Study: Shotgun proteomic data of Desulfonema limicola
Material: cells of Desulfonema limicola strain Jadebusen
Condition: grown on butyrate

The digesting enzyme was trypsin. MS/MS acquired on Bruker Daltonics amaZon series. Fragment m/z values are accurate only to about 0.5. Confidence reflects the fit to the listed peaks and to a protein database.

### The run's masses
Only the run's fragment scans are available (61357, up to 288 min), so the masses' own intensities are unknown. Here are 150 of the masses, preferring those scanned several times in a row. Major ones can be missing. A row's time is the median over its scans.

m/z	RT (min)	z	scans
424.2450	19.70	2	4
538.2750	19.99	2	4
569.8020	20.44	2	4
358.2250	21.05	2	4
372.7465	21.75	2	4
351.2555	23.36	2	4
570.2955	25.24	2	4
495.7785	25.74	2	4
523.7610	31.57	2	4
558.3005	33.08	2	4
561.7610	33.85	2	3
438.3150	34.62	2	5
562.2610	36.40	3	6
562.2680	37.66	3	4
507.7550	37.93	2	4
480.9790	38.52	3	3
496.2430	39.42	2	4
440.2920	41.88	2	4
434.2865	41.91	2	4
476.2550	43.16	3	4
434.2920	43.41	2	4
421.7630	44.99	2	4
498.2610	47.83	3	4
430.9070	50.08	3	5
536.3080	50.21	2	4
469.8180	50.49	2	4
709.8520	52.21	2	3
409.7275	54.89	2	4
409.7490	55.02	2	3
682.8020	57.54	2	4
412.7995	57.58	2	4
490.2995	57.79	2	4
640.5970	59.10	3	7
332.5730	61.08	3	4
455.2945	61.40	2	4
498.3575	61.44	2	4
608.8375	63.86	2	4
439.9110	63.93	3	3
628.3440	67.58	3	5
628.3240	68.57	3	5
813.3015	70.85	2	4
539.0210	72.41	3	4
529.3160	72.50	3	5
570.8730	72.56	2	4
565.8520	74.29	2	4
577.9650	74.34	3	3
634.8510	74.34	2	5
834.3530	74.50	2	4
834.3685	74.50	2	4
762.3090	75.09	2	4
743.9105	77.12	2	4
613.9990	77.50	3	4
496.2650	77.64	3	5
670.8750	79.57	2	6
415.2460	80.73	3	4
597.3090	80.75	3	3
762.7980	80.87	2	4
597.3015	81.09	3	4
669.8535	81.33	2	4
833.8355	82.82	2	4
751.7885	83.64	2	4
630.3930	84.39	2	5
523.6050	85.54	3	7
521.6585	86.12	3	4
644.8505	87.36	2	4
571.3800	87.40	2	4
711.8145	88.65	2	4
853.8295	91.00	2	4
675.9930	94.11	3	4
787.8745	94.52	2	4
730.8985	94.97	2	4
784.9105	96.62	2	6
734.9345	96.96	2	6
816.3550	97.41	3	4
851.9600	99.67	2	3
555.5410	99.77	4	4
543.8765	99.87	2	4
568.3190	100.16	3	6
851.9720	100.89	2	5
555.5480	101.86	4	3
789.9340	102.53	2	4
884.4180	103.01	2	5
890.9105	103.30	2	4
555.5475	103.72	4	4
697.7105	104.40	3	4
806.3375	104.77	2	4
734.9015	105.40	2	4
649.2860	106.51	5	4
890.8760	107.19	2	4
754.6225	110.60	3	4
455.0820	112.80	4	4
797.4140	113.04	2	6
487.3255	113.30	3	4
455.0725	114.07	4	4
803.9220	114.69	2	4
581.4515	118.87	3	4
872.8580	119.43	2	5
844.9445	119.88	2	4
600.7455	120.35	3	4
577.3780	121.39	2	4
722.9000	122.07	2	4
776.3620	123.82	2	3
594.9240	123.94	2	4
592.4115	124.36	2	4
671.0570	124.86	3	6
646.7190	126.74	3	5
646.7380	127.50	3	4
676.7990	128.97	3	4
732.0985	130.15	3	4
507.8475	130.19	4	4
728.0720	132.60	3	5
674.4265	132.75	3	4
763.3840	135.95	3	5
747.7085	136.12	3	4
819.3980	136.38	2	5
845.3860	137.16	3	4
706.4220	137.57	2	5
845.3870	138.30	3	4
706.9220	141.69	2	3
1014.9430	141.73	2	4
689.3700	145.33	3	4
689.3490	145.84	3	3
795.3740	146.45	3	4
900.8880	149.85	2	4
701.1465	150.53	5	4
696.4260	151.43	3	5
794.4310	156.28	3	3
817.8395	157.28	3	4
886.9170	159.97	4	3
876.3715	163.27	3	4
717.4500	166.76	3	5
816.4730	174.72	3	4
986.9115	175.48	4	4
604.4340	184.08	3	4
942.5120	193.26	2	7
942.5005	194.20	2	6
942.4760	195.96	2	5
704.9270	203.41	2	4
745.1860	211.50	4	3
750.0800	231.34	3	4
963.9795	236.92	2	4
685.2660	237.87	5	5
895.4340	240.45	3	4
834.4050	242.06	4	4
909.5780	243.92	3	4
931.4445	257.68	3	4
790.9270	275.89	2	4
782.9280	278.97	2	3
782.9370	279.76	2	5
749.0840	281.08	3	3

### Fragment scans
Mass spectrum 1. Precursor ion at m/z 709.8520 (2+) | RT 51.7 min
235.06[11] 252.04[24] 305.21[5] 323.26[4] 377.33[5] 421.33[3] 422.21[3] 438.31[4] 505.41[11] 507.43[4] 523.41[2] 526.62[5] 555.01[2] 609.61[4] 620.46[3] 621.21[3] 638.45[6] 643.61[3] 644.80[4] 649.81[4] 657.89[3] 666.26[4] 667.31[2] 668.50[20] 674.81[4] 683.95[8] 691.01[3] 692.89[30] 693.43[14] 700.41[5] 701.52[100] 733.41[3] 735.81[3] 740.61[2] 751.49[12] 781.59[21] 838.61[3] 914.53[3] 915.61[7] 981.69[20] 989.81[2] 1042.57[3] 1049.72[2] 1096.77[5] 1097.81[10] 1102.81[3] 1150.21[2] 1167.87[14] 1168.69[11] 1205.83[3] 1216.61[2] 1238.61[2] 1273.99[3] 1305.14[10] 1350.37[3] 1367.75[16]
Ion assignments:
m/z 377.33: y_3
m/z 505.41: y_4
m/z 668.50: y_5
m/z 781.59: y_6
m/z 981.69: y_8
m/z 1096.77: y_9
m/z 1167.87: y_10
m/z 323.26: b_3
m/z 438.31: b_4
m/z 638.45: b_6
m/z 751.49: b_7
m/z 914.53: b_8
m/z 1042.57: b_9
m/z 305.21: b_3-H2O
m/z 421.33: b_4-NH3
m/z 507.43: b_5-H2O
m/z 620.46: b_6-H2O
m/z 1168.69: y_10 isotope
Peptide matches: {"NHADSLIYQTEK": "99%"}

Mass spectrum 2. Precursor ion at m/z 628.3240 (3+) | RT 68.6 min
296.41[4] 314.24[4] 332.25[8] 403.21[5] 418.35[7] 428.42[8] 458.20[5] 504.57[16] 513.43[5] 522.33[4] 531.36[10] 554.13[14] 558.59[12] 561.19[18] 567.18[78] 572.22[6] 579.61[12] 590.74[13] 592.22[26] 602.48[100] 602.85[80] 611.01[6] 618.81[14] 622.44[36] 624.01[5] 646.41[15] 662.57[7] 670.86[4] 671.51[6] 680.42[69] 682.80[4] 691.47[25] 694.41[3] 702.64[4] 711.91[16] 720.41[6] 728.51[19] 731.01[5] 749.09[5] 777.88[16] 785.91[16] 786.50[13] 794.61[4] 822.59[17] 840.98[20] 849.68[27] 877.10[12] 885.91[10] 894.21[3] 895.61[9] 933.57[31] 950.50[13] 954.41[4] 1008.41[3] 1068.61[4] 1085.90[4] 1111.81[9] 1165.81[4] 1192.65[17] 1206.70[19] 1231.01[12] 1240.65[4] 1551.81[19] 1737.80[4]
Ion assignments:
m/z 332.25: y_3
m/z 592.22: y_5
m/z 691.47: y_6
m/z 822.59: y_7
m/z 950.50: y_8
m/z 554.13: y_10++
m/z 602.48: y_11++
m/z 670.86: y_12++
m/z 728.51: y_13++
m/z 785.91: y_14++
m/z 567.18: y_15+++
m/z 885.91: y_16++
m/z 590.74: y_16+++
m/z 428.42: b_4
m/z 680.42: b_6
m/z 933.57: b_9
m/z 531.36: b_10++
m/z 1192.65: b_11
m/z 646.41: b_12++
m/z 711.91: b_13++
m/z 1551.81: b_14
m/z 314.24: y_3-H2O
m/z 522.33: b_10-H2O++
m/z 622.44: precursor-H2O+++
Peptide matches: {"IAKDDHPGVQMVMEQGK": "99%"}

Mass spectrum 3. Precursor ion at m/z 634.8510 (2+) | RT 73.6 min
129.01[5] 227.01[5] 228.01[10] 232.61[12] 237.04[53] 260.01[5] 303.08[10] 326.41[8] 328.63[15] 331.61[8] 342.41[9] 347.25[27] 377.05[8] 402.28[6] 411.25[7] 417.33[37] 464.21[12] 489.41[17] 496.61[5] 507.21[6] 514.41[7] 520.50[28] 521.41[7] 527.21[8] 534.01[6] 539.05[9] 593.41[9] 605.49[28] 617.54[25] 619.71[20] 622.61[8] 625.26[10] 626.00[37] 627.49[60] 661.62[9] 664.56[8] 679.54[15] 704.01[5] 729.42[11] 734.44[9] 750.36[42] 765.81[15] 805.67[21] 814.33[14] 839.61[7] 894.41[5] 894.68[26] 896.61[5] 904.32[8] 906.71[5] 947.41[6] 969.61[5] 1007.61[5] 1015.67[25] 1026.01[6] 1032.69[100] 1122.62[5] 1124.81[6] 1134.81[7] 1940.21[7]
Ion assignments:
m/z 605.49: y_5
m/z 734.44: y_6
m/z 805.67: y_7
m/z 1032.69: y_9
m/z 237.04: b_2
m/z 464.21: b_4
m/z 664.56: b_6
m/z 894.68: b_8
m/z 1007.61: b_9
m/z 1122.62: b_10
m/z 1015.67: y_9-NH3
m/z 347.25: b_3-H2O
m/z 626.00: precursor-H2O++
Peptide matches: {"HVQVAEMVIDK": "99%"}

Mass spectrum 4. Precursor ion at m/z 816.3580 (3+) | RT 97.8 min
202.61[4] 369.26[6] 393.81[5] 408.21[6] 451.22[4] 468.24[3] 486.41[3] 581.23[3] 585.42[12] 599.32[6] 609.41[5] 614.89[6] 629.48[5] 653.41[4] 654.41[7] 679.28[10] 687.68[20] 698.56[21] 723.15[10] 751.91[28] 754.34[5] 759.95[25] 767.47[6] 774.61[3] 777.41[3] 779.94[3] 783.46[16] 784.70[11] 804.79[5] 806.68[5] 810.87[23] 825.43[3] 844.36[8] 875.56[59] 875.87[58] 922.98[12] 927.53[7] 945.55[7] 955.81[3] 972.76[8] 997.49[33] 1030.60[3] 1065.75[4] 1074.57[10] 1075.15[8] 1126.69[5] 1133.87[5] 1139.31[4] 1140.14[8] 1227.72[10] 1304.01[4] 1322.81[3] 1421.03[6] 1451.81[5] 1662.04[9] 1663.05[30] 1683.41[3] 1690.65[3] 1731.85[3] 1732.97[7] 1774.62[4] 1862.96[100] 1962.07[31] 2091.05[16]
Ion assignments:
m/z 997.49: y_9
m/z 1126.69: y_10
m/z 1227.72: y_11
m/z 687.68: y_12++
m/z 723.15: y_13++
m/z 751.91: y_14++
m/z 875.56: y_16++
m/z 1862.96: y_17
m/z 1962.07: y_18
m/z 2091.05: y_19
m/z 1074.57: y_20++
m/z 1139.31: y_21++
m/z 759.95: y_21+++
m/z 783.46: y_22+++
m/z 585.42: b_6
m/z 698.56: b_7
m/z 945.55: b_9
m/z 774.61: b_15++
m/z 1731.85: y_16-H2O
m/z 922.98: y_17-H2O++
m/z 1065.75: y_20-H2O++
m/z 927.53: b_9-H2O
m/z 679.28: y_12-H2O++ or y_12-NH3++
m/z 1663.05: y_15 or b_16
m/z 810.87: precursor-H2O+++
Peptide matches: {"VAEGEVLSC[Carbamidomethyl]GAFTEPDHGSDITR": "99%"}

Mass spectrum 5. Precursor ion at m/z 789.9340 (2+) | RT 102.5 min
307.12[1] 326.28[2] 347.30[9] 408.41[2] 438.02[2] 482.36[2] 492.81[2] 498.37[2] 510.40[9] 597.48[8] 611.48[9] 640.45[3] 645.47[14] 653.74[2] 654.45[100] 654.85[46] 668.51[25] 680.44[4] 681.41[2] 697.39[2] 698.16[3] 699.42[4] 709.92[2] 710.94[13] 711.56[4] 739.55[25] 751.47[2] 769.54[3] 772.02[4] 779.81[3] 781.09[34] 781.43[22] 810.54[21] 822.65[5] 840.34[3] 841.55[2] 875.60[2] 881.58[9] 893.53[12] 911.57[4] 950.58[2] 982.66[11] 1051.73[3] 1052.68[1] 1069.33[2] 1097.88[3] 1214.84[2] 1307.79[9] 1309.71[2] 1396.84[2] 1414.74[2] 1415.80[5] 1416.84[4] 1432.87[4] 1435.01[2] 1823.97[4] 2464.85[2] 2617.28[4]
Ion assignments:
m/z 347.30: y_3
m/z 510.40: y_4
m/z 611.48: y_5
m/z 668.51: y_6
m/z 739.55: y_7
m/z 810.54: y_8
m/z 881.58: y_9
m/z 982.66: y_10
m/z 1307.79: y_13
m/z 654.45: y_13++
m/z 710.94: y_14++
m/z 482.36: b_5
m/z 597.48: b_6
m/z 769.54: b_8
m/z 911.57: b_10
m/z 1432.87: b_15
m/z 645.47: y_13-H2O++
m/z 680.44: b_7-H2O
m/z 751.47: b_8-H2O
m/z 822.65: b_9-H2O
m/z 893.53: b_10-H2O
m/z 950.58: b_11-H2O
m/z 1051.73: b_12-H2O
m/z 1214.84: b_13-H2O
m/z 1414.74: b_15-H2O
m/z 1415.80: b_15-NH3
m/z 781.09: precursor-H2O++
m/z 1416.84: b_15-NH3 isotope
Peptide matches: {"TGLPIDTAAAGTYTVK": "99%"}

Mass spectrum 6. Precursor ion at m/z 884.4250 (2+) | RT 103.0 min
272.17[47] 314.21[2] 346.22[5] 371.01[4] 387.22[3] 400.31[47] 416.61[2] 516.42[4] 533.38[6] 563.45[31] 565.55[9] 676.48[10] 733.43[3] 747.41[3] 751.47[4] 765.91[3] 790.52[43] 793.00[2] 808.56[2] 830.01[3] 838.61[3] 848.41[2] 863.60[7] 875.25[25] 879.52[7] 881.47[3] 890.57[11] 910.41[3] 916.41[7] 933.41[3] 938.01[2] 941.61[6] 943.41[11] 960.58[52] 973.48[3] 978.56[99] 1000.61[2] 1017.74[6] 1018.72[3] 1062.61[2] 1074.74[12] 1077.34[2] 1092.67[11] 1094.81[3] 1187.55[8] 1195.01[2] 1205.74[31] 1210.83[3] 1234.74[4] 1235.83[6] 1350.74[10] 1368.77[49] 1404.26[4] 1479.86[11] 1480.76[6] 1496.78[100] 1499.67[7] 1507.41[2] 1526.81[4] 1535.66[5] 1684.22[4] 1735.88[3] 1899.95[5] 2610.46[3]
Ion assignments:
m/z 272.17: y_2
m/z 400.31: y_3
m/z 563.45: y_4
m/z 676.48: y_5
m/z 790.52: y_6
m/z 960.58: y_8
m/z 1017.74: y_9
m/z 1074.74: y_10
m/z 1234.74: y_11
m/z 751.47: b_7
m/z 808.56: b_8
m/z 879.52: b_9
m/z 978.56: b_10
m/z 1092.67: b_11
m/z 1205.74: b_12
m/z 1368.77: b_13
m/z 1496.78: b_14
m/z 1000.61: y_9-NH3
m/z 346.22: b_3-H2O
m/z 516.42: b_5-H2O
m/z 733.43: b_7-H2O
m/z 1187.55: b_12-H2O
m/z 1350.74: b_13-H2O
m/z 1479.86: b_14-NH3
m/z 875.25: precursor-H2O++
m/z 1018.72: y_9 isotope
m/z 1480.76: b_14-NH3 isotope
Peptide matches: {"TMMVAC[Carbamidomethyl]GGAVNIYQPR": "99%"}

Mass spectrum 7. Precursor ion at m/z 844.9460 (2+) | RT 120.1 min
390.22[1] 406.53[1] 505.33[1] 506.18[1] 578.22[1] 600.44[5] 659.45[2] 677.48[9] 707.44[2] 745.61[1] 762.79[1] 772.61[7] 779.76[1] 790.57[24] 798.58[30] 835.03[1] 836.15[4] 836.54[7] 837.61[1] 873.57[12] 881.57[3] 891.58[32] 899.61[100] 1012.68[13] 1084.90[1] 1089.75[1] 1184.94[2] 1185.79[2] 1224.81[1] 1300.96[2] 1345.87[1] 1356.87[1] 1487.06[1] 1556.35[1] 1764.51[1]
Ion assignments:
m/z 600.44: y_6
m/z 798.58: y_8
m/z 899.61: y_9
m/z 1012.68: y_10
m/z 677.48: b_6
m/z 790.57: b_7
m/z 891.58: b_8
m/z 1089.75: b_10
m/z 1356.87: b_13
m/z 881.57: y_9-H2O
m/z 659.45: b_6-H2O
m/z 772.61: b_7-H2O
m/z 873.57: b_8-H2O
m/z 836.15: precursor-H2O++
Peptide matches: {"YIEVTAITPTPLGEGK": "99%"}

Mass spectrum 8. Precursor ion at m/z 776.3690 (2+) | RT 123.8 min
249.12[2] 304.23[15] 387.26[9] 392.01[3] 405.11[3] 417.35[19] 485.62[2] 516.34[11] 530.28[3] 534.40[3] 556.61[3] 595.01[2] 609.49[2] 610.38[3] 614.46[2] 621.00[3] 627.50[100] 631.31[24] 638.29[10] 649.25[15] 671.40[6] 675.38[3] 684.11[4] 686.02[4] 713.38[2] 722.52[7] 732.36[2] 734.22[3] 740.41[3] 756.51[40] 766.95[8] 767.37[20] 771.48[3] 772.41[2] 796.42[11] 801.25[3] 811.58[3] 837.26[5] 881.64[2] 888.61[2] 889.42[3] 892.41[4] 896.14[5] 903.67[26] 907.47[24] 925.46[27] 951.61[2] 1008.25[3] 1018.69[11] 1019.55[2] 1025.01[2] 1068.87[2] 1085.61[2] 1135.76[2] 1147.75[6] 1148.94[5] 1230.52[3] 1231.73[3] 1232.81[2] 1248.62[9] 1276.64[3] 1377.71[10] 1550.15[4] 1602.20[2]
Ion assignments:
m/z 304.23: y_2
m/z 417.35: y_3
m/z 530.28: y_4
m/z 627.50: y_5
m/z 756.51: y_6
m/z 903.67: y_7
m/z 1018.69: y_8
m/z 1147.75: y_9
m/z 638.29: y_10++
m/z 534.40: b_4
m/z 649.25: b_5
m/z 796.42: b_6
m/z 925.46: b_7
m/z 1248.62: b_10
m/z 1377.71: b_11
m/z 609.49: y_5-H2O
m/z 610.38: y_5-NH3
m/z 387.26: b_3-H2O
m/z 516.34: b_4-H2O
m/z 631.31: b_5-H2O
m/z 907.47: b_7-H2O
m/z 1231.73: b_10-NH3
m/z 249.12: a_2
m/z 767.37: precursor-H2O++
m/z 1019.55: y_8 isotope
m/z 1232.81: b_10-NH3 isotope
Peptide matches: {"EFQEDFEPILER": "99%"}

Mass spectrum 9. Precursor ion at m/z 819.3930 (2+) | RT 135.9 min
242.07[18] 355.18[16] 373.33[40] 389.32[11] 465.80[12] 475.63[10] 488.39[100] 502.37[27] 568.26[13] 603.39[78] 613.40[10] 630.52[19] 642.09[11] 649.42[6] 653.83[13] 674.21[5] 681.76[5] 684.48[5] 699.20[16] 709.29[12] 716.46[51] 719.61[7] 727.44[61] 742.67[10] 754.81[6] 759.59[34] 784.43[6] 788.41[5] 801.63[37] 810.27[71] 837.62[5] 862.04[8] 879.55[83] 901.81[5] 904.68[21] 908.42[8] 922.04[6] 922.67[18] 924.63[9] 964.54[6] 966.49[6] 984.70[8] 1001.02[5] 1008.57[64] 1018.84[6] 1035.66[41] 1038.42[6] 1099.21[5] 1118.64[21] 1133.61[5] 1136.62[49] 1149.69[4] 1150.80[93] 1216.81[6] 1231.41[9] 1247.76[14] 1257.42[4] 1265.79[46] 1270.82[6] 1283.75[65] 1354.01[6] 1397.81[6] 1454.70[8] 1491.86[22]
Ion assignments:
m/z 373.33: y_3
m/z 488.39: y_4
m/z 603.39: y_5
m/z 716.46: y_6
m/z 879.55: y_7
m/z 1008.57: y_8
m/z 1136.62: y_9
m/z 1283.75: y_10
m/z 699.20: y_11++
m/z 727.44: y_12++
m/z 502.37: b_5
m/z 630.52: b_6
m/z 759.59: b_7
m/z 922.67: b_8
m/z 1035.66: b_9
m/z 1150.80: b_10
m/z 1265.79: b_11
m/z 1491.86: b_13
m/z 1118.64: y_9-H2O
m/z 613.40: b_6-NH3
m/z 904.68: b_8-H2O
m/z 1133.61: b_10-NH3
m/z 1247.76: b_11-H2O
m/z 355.18: b_4 or y_3-H2O
m/z 810.27: precursor-H2O++
Peptide matches: {"ALGLFQEYIDDPEK": "99%"}

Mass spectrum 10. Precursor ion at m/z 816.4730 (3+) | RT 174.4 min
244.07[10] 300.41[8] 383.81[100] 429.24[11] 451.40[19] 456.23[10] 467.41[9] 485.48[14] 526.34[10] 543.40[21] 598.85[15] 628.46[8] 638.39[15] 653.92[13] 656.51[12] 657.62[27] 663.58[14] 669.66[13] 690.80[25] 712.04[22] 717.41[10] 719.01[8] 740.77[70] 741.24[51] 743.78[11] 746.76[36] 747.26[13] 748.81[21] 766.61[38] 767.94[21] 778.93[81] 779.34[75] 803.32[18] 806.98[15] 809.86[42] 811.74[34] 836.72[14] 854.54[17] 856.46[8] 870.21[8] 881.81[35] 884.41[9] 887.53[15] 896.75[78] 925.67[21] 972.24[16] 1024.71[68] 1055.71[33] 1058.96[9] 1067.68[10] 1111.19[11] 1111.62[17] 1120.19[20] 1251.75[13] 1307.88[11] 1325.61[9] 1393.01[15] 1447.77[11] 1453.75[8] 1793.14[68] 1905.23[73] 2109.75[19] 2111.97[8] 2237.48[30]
Ion assignments:
m/z 485.48: y_4
m/z 669.66: y_6
m/z 766.61: y_7
m/z 383.81: y_7++
m/z 881.81: y_8
m/z 1067.68: y_9
m/z 896.75: y_16++
m/z 1905.23: y_17
m/z 2237.48: y_20
m/z 746.76: y_20+++
m/z 778.93: y_21+++
m/z 543.40: b_5
m/z 656.51: b_6
m/z 854.54: b_8
m/z 925.67: b_9
m/z 1024.71: b_10
m/z 1251.75: b_12
m/z 467.41: y_4-H2O
m/z 628.46: a_6
m/z 526.34: b_5-NH3 or y_14-H2O+++
Peptide matches: {"LPQGFIPTAVVQEWDPAIIKPK": "99%"}

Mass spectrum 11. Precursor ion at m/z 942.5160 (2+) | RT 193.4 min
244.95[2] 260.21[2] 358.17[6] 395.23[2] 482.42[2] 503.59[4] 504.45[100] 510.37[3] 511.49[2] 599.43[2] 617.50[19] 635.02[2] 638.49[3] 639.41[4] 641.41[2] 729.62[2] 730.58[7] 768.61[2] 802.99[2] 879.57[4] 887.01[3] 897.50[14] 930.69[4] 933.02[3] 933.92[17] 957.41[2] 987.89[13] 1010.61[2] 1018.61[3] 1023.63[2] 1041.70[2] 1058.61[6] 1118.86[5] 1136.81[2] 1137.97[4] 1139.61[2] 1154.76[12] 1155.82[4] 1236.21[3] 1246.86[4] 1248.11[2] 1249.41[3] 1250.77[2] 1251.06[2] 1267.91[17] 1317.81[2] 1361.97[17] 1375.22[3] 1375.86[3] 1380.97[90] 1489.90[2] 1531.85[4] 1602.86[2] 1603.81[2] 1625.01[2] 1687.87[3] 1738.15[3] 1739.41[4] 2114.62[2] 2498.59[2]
Ion assignments:
m/z 260.21: y_2
m/z 504.45: y_4
m/z 617.50: y_5
m/z 730.58: y_6
m/z 930.69: y_8
m/z 987.89: y_9
m/z 1118.86: y_10
m/z 1246.86: y_11
m/z 1317.81: y_12
m/z 1489.90: y_14
m/z 510.37: b_5
m/z 638.49: b_7
m/z 897.50: b_9
m/z 1041.70: b_11
m/z 1154.76: b_12
m/z 1267.91: b_13
m/z 1380.97: b_14
m/z 1625.01: b_16
m/z 1738.15: b_17
m/z 599.43: y_5-H2O
m/z 879.57: b_9-H2O
m/z 1023.63: b_11-H2O
m/z 1136.81: b_12-H2O
m/z 1250.77: b_13-NH3
m/z 482.42: a_5
m/z 933.92: precursor-H2O++
m/z 1155.82: b_12 isotope
Peptide matches: {"APILDGAQMGSLLIPFIK": "99%"}

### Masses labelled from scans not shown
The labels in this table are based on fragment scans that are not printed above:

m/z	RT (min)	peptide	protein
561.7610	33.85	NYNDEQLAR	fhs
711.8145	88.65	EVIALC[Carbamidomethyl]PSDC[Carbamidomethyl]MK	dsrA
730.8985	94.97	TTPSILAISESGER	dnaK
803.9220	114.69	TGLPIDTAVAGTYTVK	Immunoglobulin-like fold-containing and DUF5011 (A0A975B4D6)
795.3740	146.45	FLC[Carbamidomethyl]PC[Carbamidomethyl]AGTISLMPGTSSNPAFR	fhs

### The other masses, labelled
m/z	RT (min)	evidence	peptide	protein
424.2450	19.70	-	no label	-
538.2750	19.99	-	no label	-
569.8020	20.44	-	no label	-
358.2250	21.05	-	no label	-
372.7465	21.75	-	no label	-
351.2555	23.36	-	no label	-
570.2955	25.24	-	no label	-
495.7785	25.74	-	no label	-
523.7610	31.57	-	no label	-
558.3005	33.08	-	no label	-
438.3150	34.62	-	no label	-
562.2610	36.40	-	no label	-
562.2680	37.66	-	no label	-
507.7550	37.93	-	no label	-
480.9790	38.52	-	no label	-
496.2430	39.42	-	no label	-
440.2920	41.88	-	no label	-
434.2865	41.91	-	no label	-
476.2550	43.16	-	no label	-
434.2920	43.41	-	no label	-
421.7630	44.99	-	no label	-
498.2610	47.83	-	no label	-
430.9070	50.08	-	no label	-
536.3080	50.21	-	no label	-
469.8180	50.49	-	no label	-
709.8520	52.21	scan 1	NHADSLIYQTEK	dnaK
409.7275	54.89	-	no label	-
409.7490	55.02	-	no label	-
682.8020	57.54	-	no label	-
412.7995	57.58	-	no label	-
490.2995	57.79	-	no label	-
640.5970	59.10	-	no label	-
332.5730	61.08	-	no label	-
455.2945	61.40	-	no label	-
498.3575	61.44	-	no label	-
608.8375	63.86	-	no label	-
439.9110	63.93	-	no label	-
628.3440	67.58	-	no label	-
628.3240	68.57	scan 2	IAKDDHPGVQMVMEQGK	sat
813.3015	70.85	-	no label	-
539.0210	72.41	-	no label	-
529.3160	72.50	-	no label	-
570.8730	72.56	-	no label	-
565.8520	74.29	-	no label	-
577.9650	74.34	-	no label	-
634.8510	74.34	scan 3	HVQVAEMVIDK	rho
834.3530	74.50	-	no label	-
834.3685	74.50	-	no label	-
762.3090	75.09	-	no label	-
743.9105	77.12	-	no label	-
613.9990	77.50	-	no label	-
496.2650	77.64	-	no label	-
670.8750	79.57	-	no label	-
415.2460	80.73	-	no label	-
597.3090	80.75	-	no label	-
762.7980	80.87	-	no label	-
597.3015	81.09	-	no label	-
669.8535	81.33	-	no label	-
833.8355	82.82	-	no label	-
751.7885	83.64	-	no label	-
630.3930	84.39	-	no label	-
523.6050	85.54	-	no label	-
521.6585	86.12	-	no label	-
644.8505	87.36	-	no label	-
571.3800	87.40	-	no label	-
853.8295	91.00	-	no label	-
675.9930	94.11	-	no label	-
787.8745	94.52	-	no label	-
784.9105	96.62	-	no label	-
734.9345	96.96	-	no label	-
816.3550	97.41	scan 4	VAEGEVLSC[Carbamidomethyl]GAFTEPDHGSDITR	acdA1
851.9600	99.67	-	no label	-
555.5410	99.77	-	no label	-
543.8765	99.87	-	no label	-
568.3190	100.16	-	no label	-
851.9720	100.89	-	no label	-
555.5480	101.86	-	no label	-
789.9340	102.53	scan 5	TGLPIDTAAAGTYTVK	Immunoglobulin-like fold-containing and DUF5011 (A0A975B4D6)
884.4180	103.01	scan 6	TMMVAC[Carbamidomethyl]GGAVNIYQPR	aprA
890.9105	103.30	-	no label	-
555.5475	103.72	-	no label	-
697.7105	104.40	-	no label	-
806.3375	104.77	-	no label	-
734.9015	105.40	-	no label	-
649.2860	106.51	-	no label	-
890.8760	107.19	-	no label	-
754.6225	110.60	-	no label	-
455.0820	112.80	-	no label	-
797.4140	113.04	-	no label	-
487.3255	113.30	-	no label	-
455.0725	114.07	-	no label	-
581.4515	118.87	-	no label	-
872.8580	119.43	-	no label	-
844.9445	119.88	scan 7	YIEVTAITPTPLGEGK	fhs
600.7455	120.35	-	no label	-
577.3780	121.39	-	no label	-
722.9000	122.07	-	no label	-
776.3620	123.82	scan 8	EFQEDFEPILER	cdhC
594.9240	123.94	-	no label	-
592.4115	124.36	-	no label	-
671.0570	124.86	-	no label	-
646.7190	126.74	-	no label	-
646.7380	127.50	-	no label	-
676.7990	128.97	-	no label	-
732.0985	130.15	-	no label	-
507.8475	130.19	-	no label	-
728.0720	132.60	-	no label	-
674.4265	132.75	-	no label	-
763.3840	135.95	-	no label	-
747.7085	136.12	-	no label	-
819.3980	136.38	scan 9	ALGLFQEYIDDPEK	AMP binding domains-containing protein (A0A975GIX6)
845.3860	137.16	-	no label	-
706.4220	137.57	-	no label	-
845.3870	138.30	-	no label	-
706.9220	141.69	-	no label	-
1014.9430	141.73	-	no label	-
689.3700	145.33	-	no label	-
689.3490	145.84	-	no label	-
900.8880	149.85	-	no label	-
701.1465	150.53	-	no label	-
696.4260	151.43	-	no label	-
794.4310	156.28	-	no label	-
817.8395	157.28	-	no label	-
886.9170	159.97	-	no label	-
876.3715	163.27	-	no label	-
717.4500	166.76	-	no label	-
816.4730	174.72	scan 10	LPQGFIPTAVVQEWDPAIIKPK	Penicillin acylase family protein (A0A975GEB5)
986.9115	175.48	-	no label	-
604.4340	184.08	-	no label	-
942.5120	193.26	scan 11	APILDGAQMGSLLIPFIK	dsrA
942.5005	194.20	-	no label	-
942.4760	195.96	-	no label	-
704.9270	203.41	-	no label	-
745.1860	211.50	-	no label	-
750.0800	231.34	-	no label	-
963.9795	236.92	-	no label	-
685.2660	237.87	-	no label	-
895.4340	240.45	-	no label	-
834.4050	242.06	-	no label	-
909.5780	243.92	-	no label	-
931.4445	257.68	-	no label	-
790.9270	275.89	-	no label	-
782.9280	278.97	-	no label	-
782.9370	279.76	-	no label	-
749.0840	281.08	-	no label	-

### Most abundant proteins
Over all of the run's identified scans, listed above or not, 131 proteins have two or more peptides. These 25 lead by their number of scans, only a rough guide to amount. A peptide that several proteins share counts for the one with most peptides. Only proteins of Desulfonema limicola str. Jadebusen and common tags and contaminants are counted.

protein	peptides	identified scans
Formate--tetrahydrofolate ligase (fhs, A0A975GHH4)	19	168
Adenylylsulfate reductase, subunit alpha (aprA, A0A975GFM6)	24	121
Chaperonin GroEL (groL, A0A975BD65)	25	97
Sulfite reductase, dissimilatory-type, subunit alpha (dsrA, A0A975GFS2)	15	70
ATP synthase subunit beta (atpD, A0A975B4D3)	16	55
sulfate adenylyltransferase (sat, A0A975BEK4)	14	47
Bifunctional protein FolD (folD, A0A975GHJ6)	13	42
ATP synthase subunit alpha (atpA, A0A975GEX2)	14	33
Phospho-2-dehydro-3-deoxyheptonate aldolase (aroF3, A0A975BA40)	10	30
Quinone interacting membrane bound oxidoreductase, subunit B (qmoB, A0A975GFQ6)	16	26
Sulfite reductase, dissimilatory-type, subunit beta (dsrB, A0A975GFU4)	10	24
Acyl-CoA dehydrogenase (acdA1, A0A975B665)	6	21
Electron transfer flavoprotein, subunit alpha (etfA1, A0A975B9G1)	8	20
Adenylate kinase (adk, A0A975BBR9)	6	19
CO-methylating acetyl-CoA synthase (cdhC, A0A975B8J2)	10	17
Chaperone protein DnaK (dnaK, A0A975GEU7)	10	17
Acetyl-CoA decarbonylase/synthase complex, subunit delta (cdhD, A0A975B9A4)	7	17
Acetyl-CoA decarbonylase/synthase complex, subunit gamma (cdhE, A0A975B8R6)	6	16
Adenylylsulfate reductase, subunit beta (aprB, A0A975GFL4)	6	16
Acyl-CoA dehydrogenase (acdA4, A0A975BB68)	9	15
Quinone interacting membrane bound oxidoreductase, subunit A (qmoA, A0A975GFN5)	7	15
AMP binding domains-containing protein (dnl_54330, A0A975GIX6)	5	15
Desulfoferrodoxin (dfx, A0A975B5G4)	5	15
Malate dehydrogenase (mdh, A0A975B9P4)	4	15
Uncharacterized protein (dnl_32720, A0A975GH24)	4	15